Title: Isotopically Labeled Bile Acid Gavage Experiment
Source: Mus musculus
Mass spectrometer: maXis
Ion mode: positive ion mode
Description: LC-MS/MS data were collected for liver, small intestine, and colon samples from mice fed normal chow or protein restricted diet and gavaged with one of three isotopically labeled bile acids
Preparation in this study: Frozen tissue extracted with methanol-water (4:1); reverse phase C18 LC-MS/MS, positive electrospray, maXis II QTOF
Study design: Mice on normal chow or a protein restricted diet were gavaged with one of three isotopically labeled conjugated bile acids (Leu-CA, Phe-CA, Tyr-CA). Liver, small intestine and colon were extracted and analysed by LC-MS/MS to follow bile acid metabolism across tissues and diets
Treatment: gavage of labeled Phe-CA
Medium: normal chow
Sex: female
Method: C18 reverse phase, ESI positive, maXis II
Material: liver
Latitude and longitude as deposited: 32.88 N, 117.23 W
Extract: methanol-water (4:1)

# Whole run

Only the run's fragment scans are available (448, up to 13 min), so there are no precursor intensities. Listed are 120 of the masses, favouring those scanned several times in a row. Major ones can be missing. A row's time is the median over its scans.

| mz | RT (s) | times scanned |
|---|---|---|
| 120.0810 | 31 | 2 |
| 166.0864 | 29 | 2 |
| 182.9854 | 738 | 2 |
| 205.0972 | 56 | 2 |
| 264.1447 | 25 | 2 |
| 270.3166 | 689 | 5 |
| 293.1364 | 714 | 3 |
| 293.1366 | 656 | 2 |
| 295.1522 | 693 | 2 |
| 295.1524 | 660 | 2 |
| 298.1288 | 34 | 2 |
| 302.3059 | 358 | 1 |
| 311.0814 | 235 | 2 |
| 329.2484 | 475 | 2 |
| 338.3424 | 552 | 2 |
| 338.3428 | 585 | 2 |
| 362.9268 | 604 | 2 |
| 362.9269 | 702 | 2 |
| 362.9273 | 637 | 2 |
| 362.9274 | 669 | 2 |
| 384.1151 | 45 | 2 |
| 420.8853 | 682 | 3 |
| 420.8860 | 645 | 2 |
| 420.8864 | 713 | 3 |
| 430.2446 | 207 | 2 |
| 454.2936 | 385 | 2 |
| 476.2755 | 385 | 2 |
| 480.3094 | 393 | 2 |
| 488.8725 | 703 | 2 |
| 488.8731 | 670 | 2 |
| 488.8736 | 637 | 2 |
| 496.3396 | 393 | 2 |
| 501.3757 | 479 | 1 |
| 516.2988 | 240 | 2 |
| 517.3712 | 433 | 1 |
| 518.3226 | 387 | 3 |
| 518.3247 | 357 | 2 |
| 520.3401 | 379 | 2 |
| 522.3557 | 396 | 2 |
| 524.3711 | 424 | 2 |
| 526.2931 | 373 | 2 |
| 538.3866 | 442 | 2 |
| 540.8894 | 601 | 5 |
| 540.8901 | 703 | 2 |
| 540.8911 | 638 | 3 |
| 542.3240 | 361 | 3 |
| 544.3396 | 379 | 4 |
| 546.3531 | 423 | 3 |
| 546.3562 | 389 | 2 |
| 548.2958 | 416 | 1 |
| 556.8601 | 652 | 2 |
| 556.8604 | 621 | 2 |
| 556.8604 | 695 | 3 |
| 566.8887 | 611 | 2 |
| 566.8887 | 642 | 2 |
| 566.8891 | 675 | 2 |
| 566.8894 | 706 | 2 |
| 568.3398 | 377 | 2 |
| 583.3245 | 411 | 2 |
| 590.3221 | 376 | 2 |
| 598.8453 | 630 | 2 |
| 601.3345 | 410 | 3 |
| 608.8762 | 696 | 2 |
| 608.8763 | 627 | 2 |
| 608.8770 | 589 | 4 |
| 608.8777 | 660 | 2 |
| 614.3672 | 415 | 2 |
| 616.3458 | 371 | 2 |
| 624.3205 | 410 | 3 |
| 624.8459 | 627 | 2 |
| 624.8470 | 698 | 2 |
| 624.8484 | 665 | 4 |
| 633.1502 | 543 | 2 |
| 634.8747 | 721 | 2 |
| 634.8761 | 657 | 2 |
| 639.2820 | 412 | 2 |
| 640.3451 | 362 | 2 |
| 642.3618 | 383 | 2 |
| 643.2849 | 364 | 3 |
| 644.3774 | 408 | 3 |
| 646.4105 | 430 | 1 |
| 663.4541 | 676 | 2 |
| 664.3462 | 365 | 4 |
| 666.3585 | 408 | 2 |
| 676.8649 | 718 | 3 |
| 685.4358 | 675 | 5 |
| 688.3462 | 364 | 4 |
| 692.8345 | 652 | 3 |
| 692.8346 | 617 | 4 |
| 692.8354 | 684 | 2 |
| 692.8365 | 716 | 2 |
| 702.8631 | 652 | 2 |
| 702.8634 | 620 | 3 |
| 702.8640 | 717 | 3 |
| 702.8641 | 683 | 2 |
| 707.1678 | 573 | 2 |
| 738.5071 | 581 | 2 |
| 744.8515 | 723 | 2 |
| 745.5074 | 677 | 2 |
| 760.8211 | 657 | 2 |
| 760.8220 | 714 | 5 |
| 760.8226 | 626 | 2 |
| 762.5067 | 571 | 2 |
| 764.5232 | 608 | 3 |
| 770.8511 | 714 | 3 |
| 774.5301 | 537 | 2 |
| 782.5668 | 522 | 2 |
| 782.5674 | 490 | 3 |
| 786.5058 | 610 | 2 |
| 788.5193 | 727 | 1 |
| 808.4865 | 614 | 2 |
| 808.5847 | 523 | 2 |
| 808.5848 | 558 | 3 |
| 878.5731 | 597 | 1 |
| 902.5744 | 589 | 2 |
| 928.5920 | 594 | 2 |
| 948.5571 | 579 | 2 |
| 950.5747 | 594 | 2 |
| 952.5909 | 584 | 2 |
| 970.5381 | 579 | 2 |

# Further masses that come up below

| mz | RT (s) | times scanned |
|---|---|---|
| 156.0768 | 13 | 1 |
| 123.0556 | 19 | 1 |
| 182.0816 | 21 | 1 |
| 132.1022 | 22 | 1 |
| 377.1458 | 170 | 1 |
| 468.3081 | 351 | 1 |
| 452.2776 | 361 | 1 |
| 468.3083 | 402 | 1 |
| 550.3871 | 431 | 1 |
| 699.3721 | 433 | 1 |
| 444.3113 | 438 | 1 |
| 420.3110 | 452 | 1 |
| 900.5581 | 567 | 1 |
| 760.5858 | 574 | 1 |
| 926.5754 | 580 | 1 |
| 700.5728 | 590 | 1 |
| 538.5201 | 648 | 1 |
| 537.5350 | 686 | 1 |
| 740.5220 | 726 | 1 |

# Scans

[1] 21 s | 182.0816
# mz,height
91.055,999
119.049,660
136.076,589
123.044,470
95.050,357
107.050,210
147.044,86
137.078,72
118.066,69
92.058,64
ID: Tyrosine, C9H11NO3, [M+H]+, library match (level 2). SMILES NC(Cc1ccc(O)cc1)C(=O)O.
Peaks:
m/z 91.055 C7H7+ benzyl/tropylium
m/z 95.050 C6H7O+ (piece *c1ccc(O)cc1)
m/z 107.050 C7H7O+ hydroxybenzyl
m/z 118.066 C8H8N+ (CH2O2 + H2O lost)
m/z 119.049 C8H7O+ (CH5NO2 lost)
m/z 123.044 C7H7O2+ (C2H5NO lost)
m/z 136.076 C8H10NO+ tyrosine immonium
m/z 147.044 C9H7O2+ (H2O + NH3 lost)

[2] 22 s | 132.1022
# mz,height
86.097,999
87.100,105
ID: [M+H]+ of C6H13NO2; a weak lead is Leucine, CC(C)CC(N)C(=O)O or something close to it. (p = 0.56).
Peaks:
m/z 86.097 C5H12N+ (CH2O2 lost)

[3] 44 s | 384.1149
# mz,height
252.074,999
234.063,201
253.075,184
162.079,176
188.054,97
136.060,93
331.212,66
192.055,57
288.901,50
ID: Putatively S-N6-succinyladenosine (C14H17N5O8, [M+H]+): c1nc(NC(CC(=O)O)C(=O)O)c2ncn(C3OC(CO)C(O)C3O)c2n1.
Peaks:
m/z 136.060 C4H10NO4+
m/z 162.079 C7H8N5+
m/z 234.063 C9H8N5O3+
m/z 252.074 C9H10N5O4+ (piece *n1cnc2c(NC(CC(=O)O)C(=O)O)ncnc21)

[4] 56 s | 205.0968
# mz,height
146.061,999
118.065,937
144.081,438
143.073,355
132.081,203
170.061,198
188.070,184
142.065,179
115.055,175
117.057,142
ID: Tryptophan, C11H12N2O2, [M+H]+, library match (level 2). SMILES NC(Cc1c[nH]c2ccccc12)C(=O)O.
Peaks:
m/z 115.055 C9H7+ (C2H6N2O2 lost)
m/z 117.057 C8H7N+•
m/z 118.065 C8H8N+ (piece *c1c[nH]c2ccccc12)
m/z 132.081 C9H10N+ (piece *Cc1c[nH]c2ccccc12)
m/z 142.065 C10H8N+ (CH5NO2 lost)
m/z 143.073 C10H9N+•
m/z 144.081 C10H10N+ (CH3NO2 lost)
m/z 146.061 C9H8NO+ (C2H5NO lost)
m/z 170.061 C11H8NO+ (H2O + NH3 lost)
m/z 188.070 C11H10NO2+ (NH3 lost)

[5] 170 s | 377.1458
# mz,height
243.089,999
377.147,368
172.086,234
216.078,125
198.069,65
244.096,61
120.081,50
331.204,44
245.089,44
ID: C17H20N4O6, seen as [M+H]+; assigned to Riboflavin, Cc1cc2nc3c(=O)[nH]c(=O)nc-3n(CC(O)C(O)C(O)CO)c2cc1C. (p = 0.94). Likely class: Pteridines and derivatives.
Peaks:
m/z 120.081 C8H10N+
m/z 216.078 C11H10N3O2+
m/z 243.089 C12H11N4O2+ (piece *n1c2nc(=O)[nH]c(=O)c-2nc2cc(C)c(C)cc21)
m/z 245.089 C8H13N4O5+
m/z 377.147 precursor
Ranked candidates for C17H20N4O6 [M+H]+:
Riboflavin, Cc1cc2nc3c(=O)[nH]c(=O)nc-3n(CC(O)C(O)C(O)CO)c2cc1C: 0.94
none of these: 0.06

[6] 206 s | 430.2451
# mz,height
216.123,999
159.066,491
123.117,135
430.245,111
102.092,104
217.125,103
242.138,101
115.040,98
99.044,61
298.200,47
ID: Likely COC(=O)CCC(=O)OCCN1C(C)(C)CC(OC(=O)CCC(=O)OC)CC1(C)C (C21H35NO8, [M+H]+). (p = 0.78). Likely class: Carboxylic acids and derivatives.
Peaks:
m/z 99.044 C5H7O2+
m/z 102.092 C5H12NO+
m/z 123.117 C9H15+
m/z 159.066 C7H11O4+ (piece *CCOC(=O)CCC(=O)OC)
m/z 216.123 C10H18NO4+
m/z 430.245 precursor
Ranked candidates for C21H35NO8 [M+H]+:
COC(=O)CCC(=O)OCCN1C(C)(C)CC(OC(=O)CCC(=O)OC)CC1(C)C: 0.78
none of these: 0.22

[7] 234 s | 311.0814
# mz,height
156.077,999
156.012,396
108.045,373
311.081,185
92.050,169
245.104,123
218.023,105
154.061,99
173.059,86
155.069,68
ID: Likely Sulfadimethoxine, COc1cc(NS(=O)(=O)c2ccc(N)cc2)nc(OC)n1 (C12H14N4O4S, [M+H]+). (p = 0.79). Likely class: Benzene and substituted derivatives.
Peaks:
m/z 92.050 C6H6N+ (piece *c1ccc(N)cc1)
m/z 108.045 C6H6NO+
m/z 154.061 C6H8N3O2+ (piece *Nc1cc(OC)nc(OC)n1)
m/z 156.012 C6H6NO2S+ (piece *S(=O)(=O)c1ccc(N)cc1)
m/z 156.077 C6H10N3O2+ (piece *Nc1cc(OC)nc(OC)n1)
m/z 218.023 C6H8N3O4S+ (piece *S(=O)(=O)Nc1cc(OC)nc(OC)n1)
m/z 245.104 C12H13N4O2+ (H2O2S lost)
m/z 311.081 precursor
Ranked candidates for C12H14N4O4S [M+H]+:
Sulfadimethoxine, COc1cc(NS(=O)(=O)c2ccc(N)cc2)nc(OC)n1: 0.79
sulphamoprine, COc1cc(OC)nc(NS(=O)(=O)c2ccc(N)cc2)n1: 0.09
Sulfadoxine, COc1ncnc(NS(=O)(=O)c2ccc(N)cc2)c1OC: 0.05
none of these: 0.07

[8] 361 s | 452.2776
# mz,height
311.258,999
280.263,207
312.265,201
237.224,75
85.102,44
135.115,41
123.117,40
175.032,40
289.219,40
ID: Level 3: LPE 16:1 | C21H42NO7P | [M+H]+.
Peaks:
m/z 85.102 C6H13+
m/z 123.117 C9H15+
m/z 311.258 C19H35O3+

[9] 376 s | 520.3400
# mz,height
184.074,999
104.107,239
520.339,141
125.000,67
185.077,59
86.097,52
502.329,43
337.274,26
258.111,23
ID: Fragments are those of a lysophosphatidylcholine. Mass fits LPC 18:2, C26H50NO7P, as [M+H]+. Double-bond position and branching are not determined.
Peaks:
m/z 86.097 C5H12N+
m/z 104.107 C5H14NO+
m/z 125.000 C2H6O4P+
m/z 184.074 C5H15NO4P+
m/z 502.329 C26H49NO6P+ (H2O lost)
m/z 520.339 precursor

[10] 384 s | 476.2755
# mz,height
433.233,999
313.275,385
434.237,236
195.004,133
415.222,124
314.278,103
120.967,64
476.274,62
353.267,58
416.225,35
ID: [M+Na]+ of LPE 16:0, C21H44NO7P; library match, given at the level the spectrum supports.
Peaks:
m/z 195.004 C3H9NaO6P+
m/z 313.275 C19H37O3+
m/z 353.267 C19H38NaO4+
m/z 415.222 C19H37NaO6P+ (C2H7NO lost)
m/z 433.233 C19H39NaO7P+ (C2H5N lost)
m/z 476.274 precursor

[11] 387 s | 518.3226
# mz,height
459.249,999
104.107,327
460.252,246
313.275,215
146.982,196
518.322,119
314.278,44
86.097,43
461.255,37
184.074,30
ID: Level 3: C24H50NO7P | [M+Na]+ | LPC 16:0 or isomer.
Peaks:
m/z 86.097 C5H12N+
m/z 104.107 C5H14NO+
m/z 146.982 C2H5NaO4P+
m/z 313.275 C19H37O3+
m/z 459.249 C21H41NaO7P+ (C3H9N lost)
m/z 518.322 precursor

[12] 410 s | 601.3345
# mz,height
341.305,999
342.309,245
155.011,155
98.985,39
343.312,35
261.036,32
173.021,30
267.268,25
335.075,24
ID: Probably LPI 18:0, C27H53O12P, as [M+H]+. (p = 0.78).
Peaks:
m/z 155.011 C3H8O5P+
m/z 341.305 C21H41O3+

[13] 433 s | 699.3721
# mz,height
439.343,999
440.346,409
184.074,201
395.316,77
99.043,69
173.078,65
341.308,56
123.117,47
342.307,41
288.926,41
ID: Tentatively the lipid PI 23:1;O (C32H59O14P, [M+H]+). (p = 0.78).
Peaks:
m/z 123.117 C9H15+
m/z 395.316 C24H43O4+
m/z 439.343 C26H47O5+

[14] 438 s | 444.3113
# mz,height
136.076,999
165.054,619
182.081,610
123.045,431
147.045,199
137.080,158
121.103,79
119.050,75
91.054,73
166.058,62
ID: [M+H]+ of FA 18:2 amide of tyrosine, C27H41NO4; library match, given at the level the spectrum supports.
Peaks:
m/z 91.054 C7H7+
m/z 119.050 C8H7O+
m/z 123.045 C7H7O2+
m/z 136.076 C8H10NO+
m/z 147.045 C9H7O2+
m/z 165.054 C9H9O3+
m/z 182.081 C9H12NO3+

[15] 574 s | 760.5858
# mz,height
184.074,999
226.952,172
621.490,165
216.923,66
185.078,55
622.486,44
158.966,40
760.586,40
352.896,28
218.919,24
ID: [M+H]+ of PC 34:1, C42H82NO8P (rule-based lipid annotation).
Peaks:
m/z 184.074 C5H15NO4P+
m/z 621.490 C34H70O7P+
m/z 760.586 precursor

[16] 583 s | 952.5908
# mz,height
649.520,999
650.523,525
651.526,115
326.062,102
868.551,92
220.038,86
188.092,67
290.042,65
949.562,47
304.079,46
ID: [M+H]+ of C51H86NO13P; a weak lead is CCC=CCC=CCC=CCC=CCC=CCC=CCCC(=O)OC(COC(=O)CCCCCCCC=CCCCCCCCC)COP(=O)(O)OCCNCC1(O)OCC(O)C(O)C1O or something close to it. (p = 0.51).
Peaks:
m/z 188.092 C8H14NO4+
m/z 220.038 C7H11NO5P+
m/z 304.079 C8H19NO9P+
m/z 650.523 C35H72NO9+
m/z 868.551 C50H79NO9P+
Ranked candidates for C51H86NO13P [M+H]+:
CCC=CCC=CCC=CCC=CCC=CCC=CCCC(=O)OC(COC(=O)CCCCCCCC=CCCCCCCCC)COP(=O)(O)OCCNCC1(O)OCC(O)C(O)C1O: 0.37
CCC=CCC=CCC=CCC=CCC=CCC=CCCC(=O)OCC(COP(=O)(O)OCCNCC1(O)OCC(O)C(O)C1O)OC(=O)CCCCCCCC=CCCCCCCCC: 0.10
none of these: 0.53

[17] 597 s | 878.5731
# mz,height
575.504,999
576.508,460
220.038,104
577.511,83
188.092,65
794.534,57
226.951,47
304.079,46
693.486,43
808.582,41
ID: [M+H]+ of C45H84NO13P; a weak lead is CCCCCC=CCC=CCCCCCCCC(=O)OC(COC(=O)CCCCCCCCCCCCCCC)COP(=O)(O)OCCNCC1(O)OCC(O)C(O)C1O or something close to it. (p = 0.59). Likely class: Glycerophospholipids.
Peaks:
m/z 188.092 C8H14NO4+
m/z 220.038 C7H11NO5P+
m/z 304.079 C8H19NO9P+
m/z 575.504 C37H67O4+
m/z 794.534 C44H77NO9P+

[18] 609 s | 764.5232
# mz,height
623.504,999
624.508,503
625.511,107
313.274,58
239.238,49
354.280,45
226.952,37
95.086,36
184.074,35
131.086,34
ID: PE 38:6, C43H74NO8P, [M+H]+; phosphatidylethanolamine by its class-specific fragments.
Peaks:
m/z 239.238 C16H31O+
m/z 313.274 C19H37O3+
m/z 354.280 C24H36NO+
m/z 623.504 C41H67O4+

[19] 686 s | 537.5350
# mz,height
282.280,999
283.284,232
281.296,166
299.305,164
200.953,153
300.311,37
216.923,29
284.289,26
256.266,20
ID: [M+H]+ of C34H68N2O2; a weak lead is N-[2-(hexadecanoylamino)ethyl]hexadecanamide, CCCCCCCCCCCCCCCC(=O)NCCNC(=O)CCCCCCCCCCCCCCC or something close to it. (p = 0.67). Likely class: Fatty Acyls. This scan alone may not settle the call.
Peaks:
m/z 281.296 C18H37N2+
m/z 282.280 C18H36NO+
m/z 299.305 C18H39N2O+

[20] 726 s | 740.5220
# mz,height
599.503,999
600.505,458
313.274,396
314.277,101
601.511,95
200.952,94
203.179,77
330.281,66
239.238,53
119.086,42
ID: Level 3: PE 36:4 | C41H74NO8P | [M+H]+.
Peaks:
m/z 119.086 C9H11+
m/z 203.179 C15H23+
m/z 239.238 C16H31O+
m/z 313.274 C19H37O3+
m/z 330.281 C22H36NO+
m/z 599.503 C39H67O4+

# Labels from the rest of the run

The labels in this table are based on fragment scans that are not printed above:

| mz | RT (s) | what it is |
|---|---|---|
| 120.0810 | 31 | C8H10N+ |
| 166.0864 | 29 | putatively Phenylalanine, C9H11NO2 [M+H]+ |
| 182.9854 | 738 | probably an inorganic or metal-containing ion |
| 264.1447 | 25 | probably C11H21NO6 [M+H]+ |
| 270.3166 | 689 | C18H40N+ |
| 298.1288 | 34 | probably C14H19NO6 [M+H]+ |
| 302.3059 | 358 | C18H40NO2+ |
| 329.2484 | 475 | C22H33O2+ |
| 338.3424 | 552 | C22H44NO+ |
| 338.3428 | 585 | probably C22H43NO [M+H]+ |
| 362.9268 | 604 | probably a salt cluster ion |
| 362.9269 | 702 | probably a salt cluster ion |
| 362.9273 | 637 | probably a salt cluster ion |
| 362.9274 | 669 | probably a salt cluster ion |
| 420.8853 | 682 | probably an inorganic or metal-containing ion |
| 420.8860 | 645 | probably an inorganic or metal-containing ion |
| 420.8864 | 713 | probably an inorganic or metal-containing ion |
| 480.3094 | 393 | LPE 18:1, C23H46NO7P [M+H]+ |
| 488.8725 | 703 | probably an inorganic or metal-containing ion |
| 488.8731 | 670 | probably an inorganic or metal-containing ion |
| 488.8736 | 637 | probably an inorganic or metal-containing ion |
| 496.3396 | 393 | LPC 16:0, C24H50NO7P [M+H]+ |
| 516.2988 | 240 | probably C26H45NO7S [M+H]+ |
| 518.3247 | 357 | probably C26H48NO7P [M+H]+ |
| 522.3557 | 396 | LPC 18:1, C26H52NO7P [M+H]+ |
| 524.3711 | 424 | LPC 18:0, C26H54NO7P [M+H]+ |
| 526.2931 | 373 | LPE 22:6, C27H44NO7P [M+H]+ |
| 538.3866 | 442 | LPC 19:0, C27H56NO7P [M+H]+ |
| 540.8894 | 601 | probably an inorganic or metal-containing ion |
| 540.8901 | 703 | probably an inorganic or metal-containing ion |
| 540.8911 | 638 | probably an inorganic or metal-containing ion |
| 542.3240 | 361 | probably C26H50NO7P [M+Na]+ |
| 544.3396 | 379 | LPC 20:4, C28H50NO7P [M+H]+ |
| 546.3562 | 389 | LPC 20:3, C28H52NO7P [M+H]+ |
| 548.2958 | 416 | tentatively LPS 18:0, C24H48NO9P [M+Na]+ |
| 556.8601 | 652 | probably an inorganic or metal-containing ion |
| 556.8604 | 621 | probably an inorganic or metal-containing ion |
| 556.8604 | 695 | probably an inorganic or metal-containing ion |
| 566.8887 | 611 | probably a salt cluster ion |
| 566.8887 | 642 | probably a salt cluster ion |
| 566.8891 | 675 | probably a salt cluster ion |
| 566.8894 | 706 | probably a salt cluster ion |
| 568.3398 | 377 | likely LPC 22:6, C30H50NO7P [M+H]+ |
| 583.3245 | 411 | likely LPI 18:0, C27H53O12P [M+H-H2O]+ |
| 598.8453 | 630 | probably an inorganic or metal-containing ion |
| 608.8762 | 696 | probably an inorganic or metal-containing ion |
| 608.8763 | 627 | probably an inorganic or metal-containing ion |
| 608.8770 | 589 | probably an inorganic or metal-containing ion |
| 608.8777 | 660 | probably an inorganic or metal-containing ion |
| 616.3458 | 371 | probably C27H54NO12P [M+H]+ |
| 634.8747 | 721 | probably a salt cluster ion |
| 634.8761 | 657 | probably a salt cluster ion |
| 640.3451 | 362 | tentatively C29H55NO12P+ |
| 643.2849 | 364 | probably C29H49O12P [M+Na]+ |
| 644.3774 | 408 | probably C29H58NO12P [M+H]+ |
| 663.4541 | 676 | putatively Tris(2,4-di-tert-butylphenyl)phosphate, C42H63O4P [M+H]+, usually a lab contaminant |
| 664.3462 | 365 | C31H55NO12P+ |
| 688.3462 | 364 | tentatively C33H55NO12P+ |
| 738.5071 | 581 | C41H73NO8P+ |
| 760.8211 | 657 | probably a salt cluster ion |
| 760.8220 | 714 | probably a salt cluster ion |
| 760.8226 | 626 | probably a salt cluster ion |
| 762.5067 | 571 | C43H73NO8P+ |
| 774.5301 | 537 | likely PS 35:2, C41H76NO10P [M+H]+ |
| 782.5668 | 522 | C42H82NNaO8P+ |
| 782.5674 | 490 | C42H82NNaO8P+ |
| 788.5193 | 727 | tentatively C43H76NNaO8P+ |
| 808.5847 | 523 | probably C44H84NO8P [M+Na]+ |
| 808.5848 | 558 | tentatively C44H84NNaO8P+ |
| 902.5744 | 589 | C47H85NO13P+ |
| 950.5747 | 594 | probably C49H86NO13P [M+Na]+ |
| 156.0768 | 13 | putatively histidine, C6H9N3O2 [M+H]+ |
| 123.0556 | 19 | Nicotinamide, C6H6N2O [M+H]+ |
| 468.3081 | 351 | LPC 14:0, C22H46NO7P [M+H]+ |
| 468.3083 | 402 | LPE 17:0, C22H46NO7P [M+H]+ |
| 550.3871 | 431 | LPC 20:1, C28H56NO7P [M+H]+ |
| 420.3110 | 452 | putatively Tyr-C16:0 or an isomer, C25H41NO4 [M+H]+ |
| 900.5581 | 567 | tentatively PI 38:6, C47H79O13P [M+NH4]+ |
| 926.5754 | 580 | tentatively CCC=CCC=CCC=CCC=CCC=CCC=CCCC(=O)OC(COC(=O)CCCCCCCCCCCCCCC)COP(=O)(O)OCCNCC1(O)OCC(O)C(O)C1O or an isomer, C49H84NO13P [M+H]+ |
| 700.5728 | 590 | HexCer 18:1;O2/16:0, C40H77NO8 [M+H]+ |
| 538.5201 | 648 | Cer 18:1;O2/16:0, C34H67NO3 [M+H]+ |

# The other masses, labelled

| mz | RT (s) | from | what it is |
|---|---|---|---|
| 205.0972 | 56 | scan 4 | putatively Tryptophan, C11H12N2O2 [M+H]+ |
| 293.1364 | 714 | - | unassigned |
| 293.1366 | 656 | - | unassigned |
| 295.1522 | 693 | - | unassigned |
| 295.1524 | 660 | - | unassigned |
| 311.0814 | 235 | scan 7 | likely Sulfadimethoxine, C12H14N4O4S [M+H]+, often an added standard |
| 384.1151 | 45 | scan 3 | putatively S-N6-succinyladenosine, C14H17N5O8 [M+H]+ |
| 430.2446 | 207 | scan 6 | likely COC(=O)CCC(=O)OCCN1C(C)(C)CC(OC(=O)CCC(=O)OC)CC1(C)C, C21H35NO8 [M+H]+, usually a lab contaminant |
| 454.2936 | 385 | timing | probably [M+H]+ of the molecule that gives 476.2755 (putatively LPE 16:0) |
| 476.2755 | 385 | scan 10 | putatively LPE 16:0, C21H44NO7P [M+Na]+ |
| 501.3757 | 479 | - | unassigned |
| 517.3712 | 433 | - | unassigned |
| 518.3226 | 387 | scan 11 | tentatively LPC 16:0 or an isomer, C24H50NO7P [M+Na]+ |
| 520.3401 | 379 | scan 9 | LPC 18:2, C26H50NO7P [M+H]+ |
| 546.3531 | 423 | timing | probably [M+Na]+ of the molecule that gives 524.3711 (LPC 18:0) |
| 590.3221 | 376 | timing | probably [M+Na]+ of the molecule that gives 568.3398 (likely LPC 22:6) |
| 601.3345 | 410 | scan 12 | likely LPI 18:0, C27H53O12P [M+H]+ |
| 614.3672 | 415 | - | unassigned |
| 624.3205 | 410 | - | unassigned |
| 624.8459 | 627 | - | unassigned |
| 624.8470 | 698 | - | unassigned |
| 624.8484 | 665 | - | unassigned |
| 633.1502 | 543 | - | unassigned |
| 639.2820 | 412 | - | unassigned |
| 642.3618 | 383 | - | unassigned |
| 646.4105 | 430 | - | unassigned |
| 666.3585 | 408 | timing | probably [M+Na]+ of the molecule that gives 644.3774 (C29H58NO12P) |
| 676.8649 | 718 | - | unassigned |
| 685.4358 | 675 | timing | probably [M+Na]+ of the molecule that gives 663.4541 (putatively Tris(2,4-di-tert-butylphenyl)phosphate), usually a lab contaminant |
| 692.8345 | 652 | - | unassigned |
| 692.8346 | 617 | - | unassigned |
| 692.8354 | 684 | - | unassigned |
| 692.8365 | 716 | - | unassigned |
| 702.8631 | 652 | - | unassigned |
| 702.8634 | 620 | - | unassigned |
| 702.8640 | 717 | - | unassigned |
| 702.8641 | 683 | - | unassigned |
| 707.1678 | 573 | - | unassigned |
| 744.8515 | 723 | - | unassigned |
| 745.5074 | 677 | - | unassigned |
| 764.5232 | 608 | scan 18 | PE 38:6, C43H74NO8P [M+H]+ |
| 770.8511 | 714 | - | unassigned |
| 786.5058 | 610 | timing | probably [M+Na]+ of the molecule that gives 764.5232 (PE 38:6) |
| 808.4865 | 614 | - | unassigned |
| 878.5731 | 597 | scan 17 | tentatively CCCCCC=CCC=CCCCCCCCC(=O)OC(COC(=O)CCCCCCCCCCCCCCC)COP(=O)(O)OCCNCC1(O)OCC(O)C(O)C1O or an isomer, C45H84NO13P [M+H]+ |
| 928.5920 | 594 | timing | probably [M+H]+ of the molecule that gives 950.5747 (C49H86NO13P) |
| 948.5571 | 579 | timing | probably [M+Na]+ of the molecule that gives 926.5754 (C49H84NO13P) |
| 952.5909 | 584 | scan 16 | tentatively CCC=CCC=CCC=CCC=CCC=CCC=CCCC(=O)OC(COC(=O)CCCCCCCC=CCCCCCCCC)COP(=O)(O)OCCNCC1(O)OCC(O)C(O)C1O or an isomer, C51H86NO13P [M+H]+ |
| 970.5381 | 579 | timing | probably [M+2Na-H]+ of the molecule that gives 926.5754 (C49H84NO13P) |
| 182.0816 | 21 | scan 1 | putatively Tyrosine, C9H11NO3 [M+H]+ |
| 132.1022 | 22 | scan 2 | tentatively Leucine or an isomer, C6H13NO2 [M+H]+ |
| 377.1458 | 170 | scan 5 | Riboflavin, C17H20N4O6 [M+H]+ |
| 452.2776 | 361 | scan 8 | LPE 16:1, C21H42NO7P [M+H]+ |
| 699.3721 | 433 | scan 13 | tentatively PI 23:1;O, C32H59O14P [M+H]+ |
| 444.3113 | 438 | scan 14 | putatively FA 18:2 amide of tyrosine, C27H41NO4 [M+H]+ |
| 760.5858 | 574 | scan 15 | PC 34:1, C42H82NO8P [M+H]+ |
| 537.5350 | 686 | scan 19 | tentatively N-[2-(hexadecanoylamino)ethyl]hexadecanamide or an isomer, C34H68N2O2 [M+H]+, usually a lab contaminant |
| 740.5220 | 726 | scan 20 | PE 36:4, C41H74NO8P [M+H]+ |

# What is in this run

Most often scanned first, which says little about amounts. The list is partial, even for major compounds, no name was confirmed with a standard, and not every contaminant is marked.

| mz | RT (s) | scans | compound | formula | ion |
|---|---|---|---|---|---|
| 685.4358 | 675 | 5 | putatively Tris(2,4-di-tert-butylphenyl)phosphate, usually a lab contaminant | C42H63O4P | probably [M+Na]+ |
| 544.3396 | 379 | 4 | LPC 20:4 | C28H50NO7P | [M+H]+ |
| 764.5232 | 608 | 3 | PE 38:6 | C43H74NO8P | [M+H]+ |
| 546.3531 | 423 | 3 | LPC 18:0 | C26H54NO7P | probably [M+Na]+ |
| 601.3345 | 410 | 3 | likely LPI 18:0 | C27H53O12P | [M+H]+ |
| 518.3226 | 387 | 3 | tentatively LPC 16:0 or an isomer | C24H50NO7P | [M+Na]+ |
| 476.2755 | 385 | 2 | putatively LPE 16:0 | C21H44NO7P | [M+Na]+ |
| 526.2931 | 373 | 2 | LPE 22:6 | C27H44NO7P | [M+H]+ |
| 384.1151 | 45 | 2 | putatively S-N6-succinyladenosine | C14H17N5O8 | [M+H]+ |
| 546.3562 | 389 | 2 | LPC 20:3 | C28H52NO7P | [M+H]+ |
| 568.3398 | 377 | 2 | likely LPC 22:6 | C30H50NO7P | [M+H]+ |
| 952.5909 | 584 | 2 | tentatively CCC=CCC=CCC=CCC=CCC=CCC=CCCC(=O)OC(COC(=O)CCCCCCCC=CCCCCCCCC)COP(=O)(O)OCCNCC1(O)OCC(O)C(O)C1O or an isomer | C51H86NO13P | [M+H]+ |
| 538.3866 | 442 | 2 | LPC 19:0 | C27H56NO7P | [M+H]+ |
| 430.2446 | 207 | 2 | likely COC(=O)CCC(=O)OCCN1C(C)(C)CC(OC(=O)CCC(=O)OC)CC1(C)C, usually a lab contaminant | C21H35NO8 | [M+H]+ |
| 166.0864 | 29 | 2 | putatively Phenylalanine | C9H11NO2 | [M+H]+ |
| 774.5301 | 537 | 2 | likely PS 35:2 | C41H76NO10P | [M+H]+ |
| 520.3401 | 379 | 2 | LPC 18:2 | C26H50NO7P | [M+H]+ |
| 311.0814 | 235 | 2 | likely Sulfadimethoxine, often an added standard | C12H14N4O4S | [M+H]+ |
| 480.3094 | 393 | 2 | LPE 18:1 | C23H46NO7P | [M+H]+ |
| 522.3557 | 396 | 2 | LPC 18:1 | C26H52NO7P | [M+H]+ |
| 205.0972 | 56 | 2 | putatively Tryptophan | C11H12N2O2 | [M+H]+ |
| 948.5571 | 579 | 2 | tentatively CCC=CCC=CCC=CCC=CCC=CCC=CCCC(=O)OC(COC(=O)CCCCCCCCCCCCCCC)COP(=O)(O)OCCNCC1(O)OCC(O)C(O)C1O or an isomer | C49H84NO13P | probably [M+Na]+ |
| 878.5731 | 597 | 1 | tentatively CCCCCC=CCC=CCCCCCCCC(=O)OC(COC(=O)CCCCCCCCCCCCCCC)COP(=O)(O)OCCNCC1(O)OCC(O)C(O)C1O or an isomer | C45H84NO13P | [M+H]+ |
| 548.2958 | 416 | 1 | tentatively LPS 18:0 | C24H48NO9P | [M+Na]+ |
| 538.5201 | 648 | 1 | Cer 18:1;O2/16:0 | C34H67NO3 | [M+H]+ |
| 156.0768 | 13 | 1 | putatively histidine | C6H9N3O2 | [M+H]+ |
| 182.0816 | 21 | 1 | putatively Tyrosine | C9H11NO3 | [M+H]+ |
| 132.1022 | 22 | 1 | tentatively Leucine or an isomer | C6H13NO2 | [M+H]+ |
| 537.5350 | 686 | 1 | tentatively N-[2-(hexadecanoylamino)ethyl]hexadecanamide or an isomer, usually a lab contaminant | C34H68N2O2 | [M+H]+ |
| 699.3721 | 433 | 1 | tentatively PI 23:1;O | C32H59O14P | [M+H]+ |
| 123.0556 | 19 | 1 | Nicotinamide | C6H6N2O | [M+H]+ |
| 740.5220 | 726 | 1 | PE 36:4 | C41H74NO8P | [M+H]+ |
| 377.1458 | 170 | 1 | Riboflavin | C17H20N4O6 | [M+H]+ |
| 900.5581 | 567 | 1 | tentatively PI 38:6 | C47H79O13P | [M+NH4]+ |
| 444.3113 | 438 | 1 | putatively FA 18:2 amide of tyrosine | C27H41NO4 | [M+H]+ |
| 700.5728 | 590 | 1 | HexCer 18:1;O2/16:0 | C40H77NO8 | [M+H]+ |
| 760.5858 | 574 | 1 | PC 34:1 | C42H82NO8P | [M+H]+ |
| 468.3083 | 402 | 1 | LPE 17:0 | C22H46NO7P | [M+H]+ |
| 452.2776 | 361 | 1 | LPE 16:1 | C21H42NO7P | [M+H]+ |
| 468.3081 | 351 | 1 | LPC 14:0 | C22H46NO7P | [M+H]+ |
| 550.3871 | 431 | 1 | LPC 20:1 | C28H56NO7P | [M+H]+ |
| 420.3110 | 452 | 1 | putatively Tyr-C16:0 or an isomer | C25H41NO4 | [M+H]+ |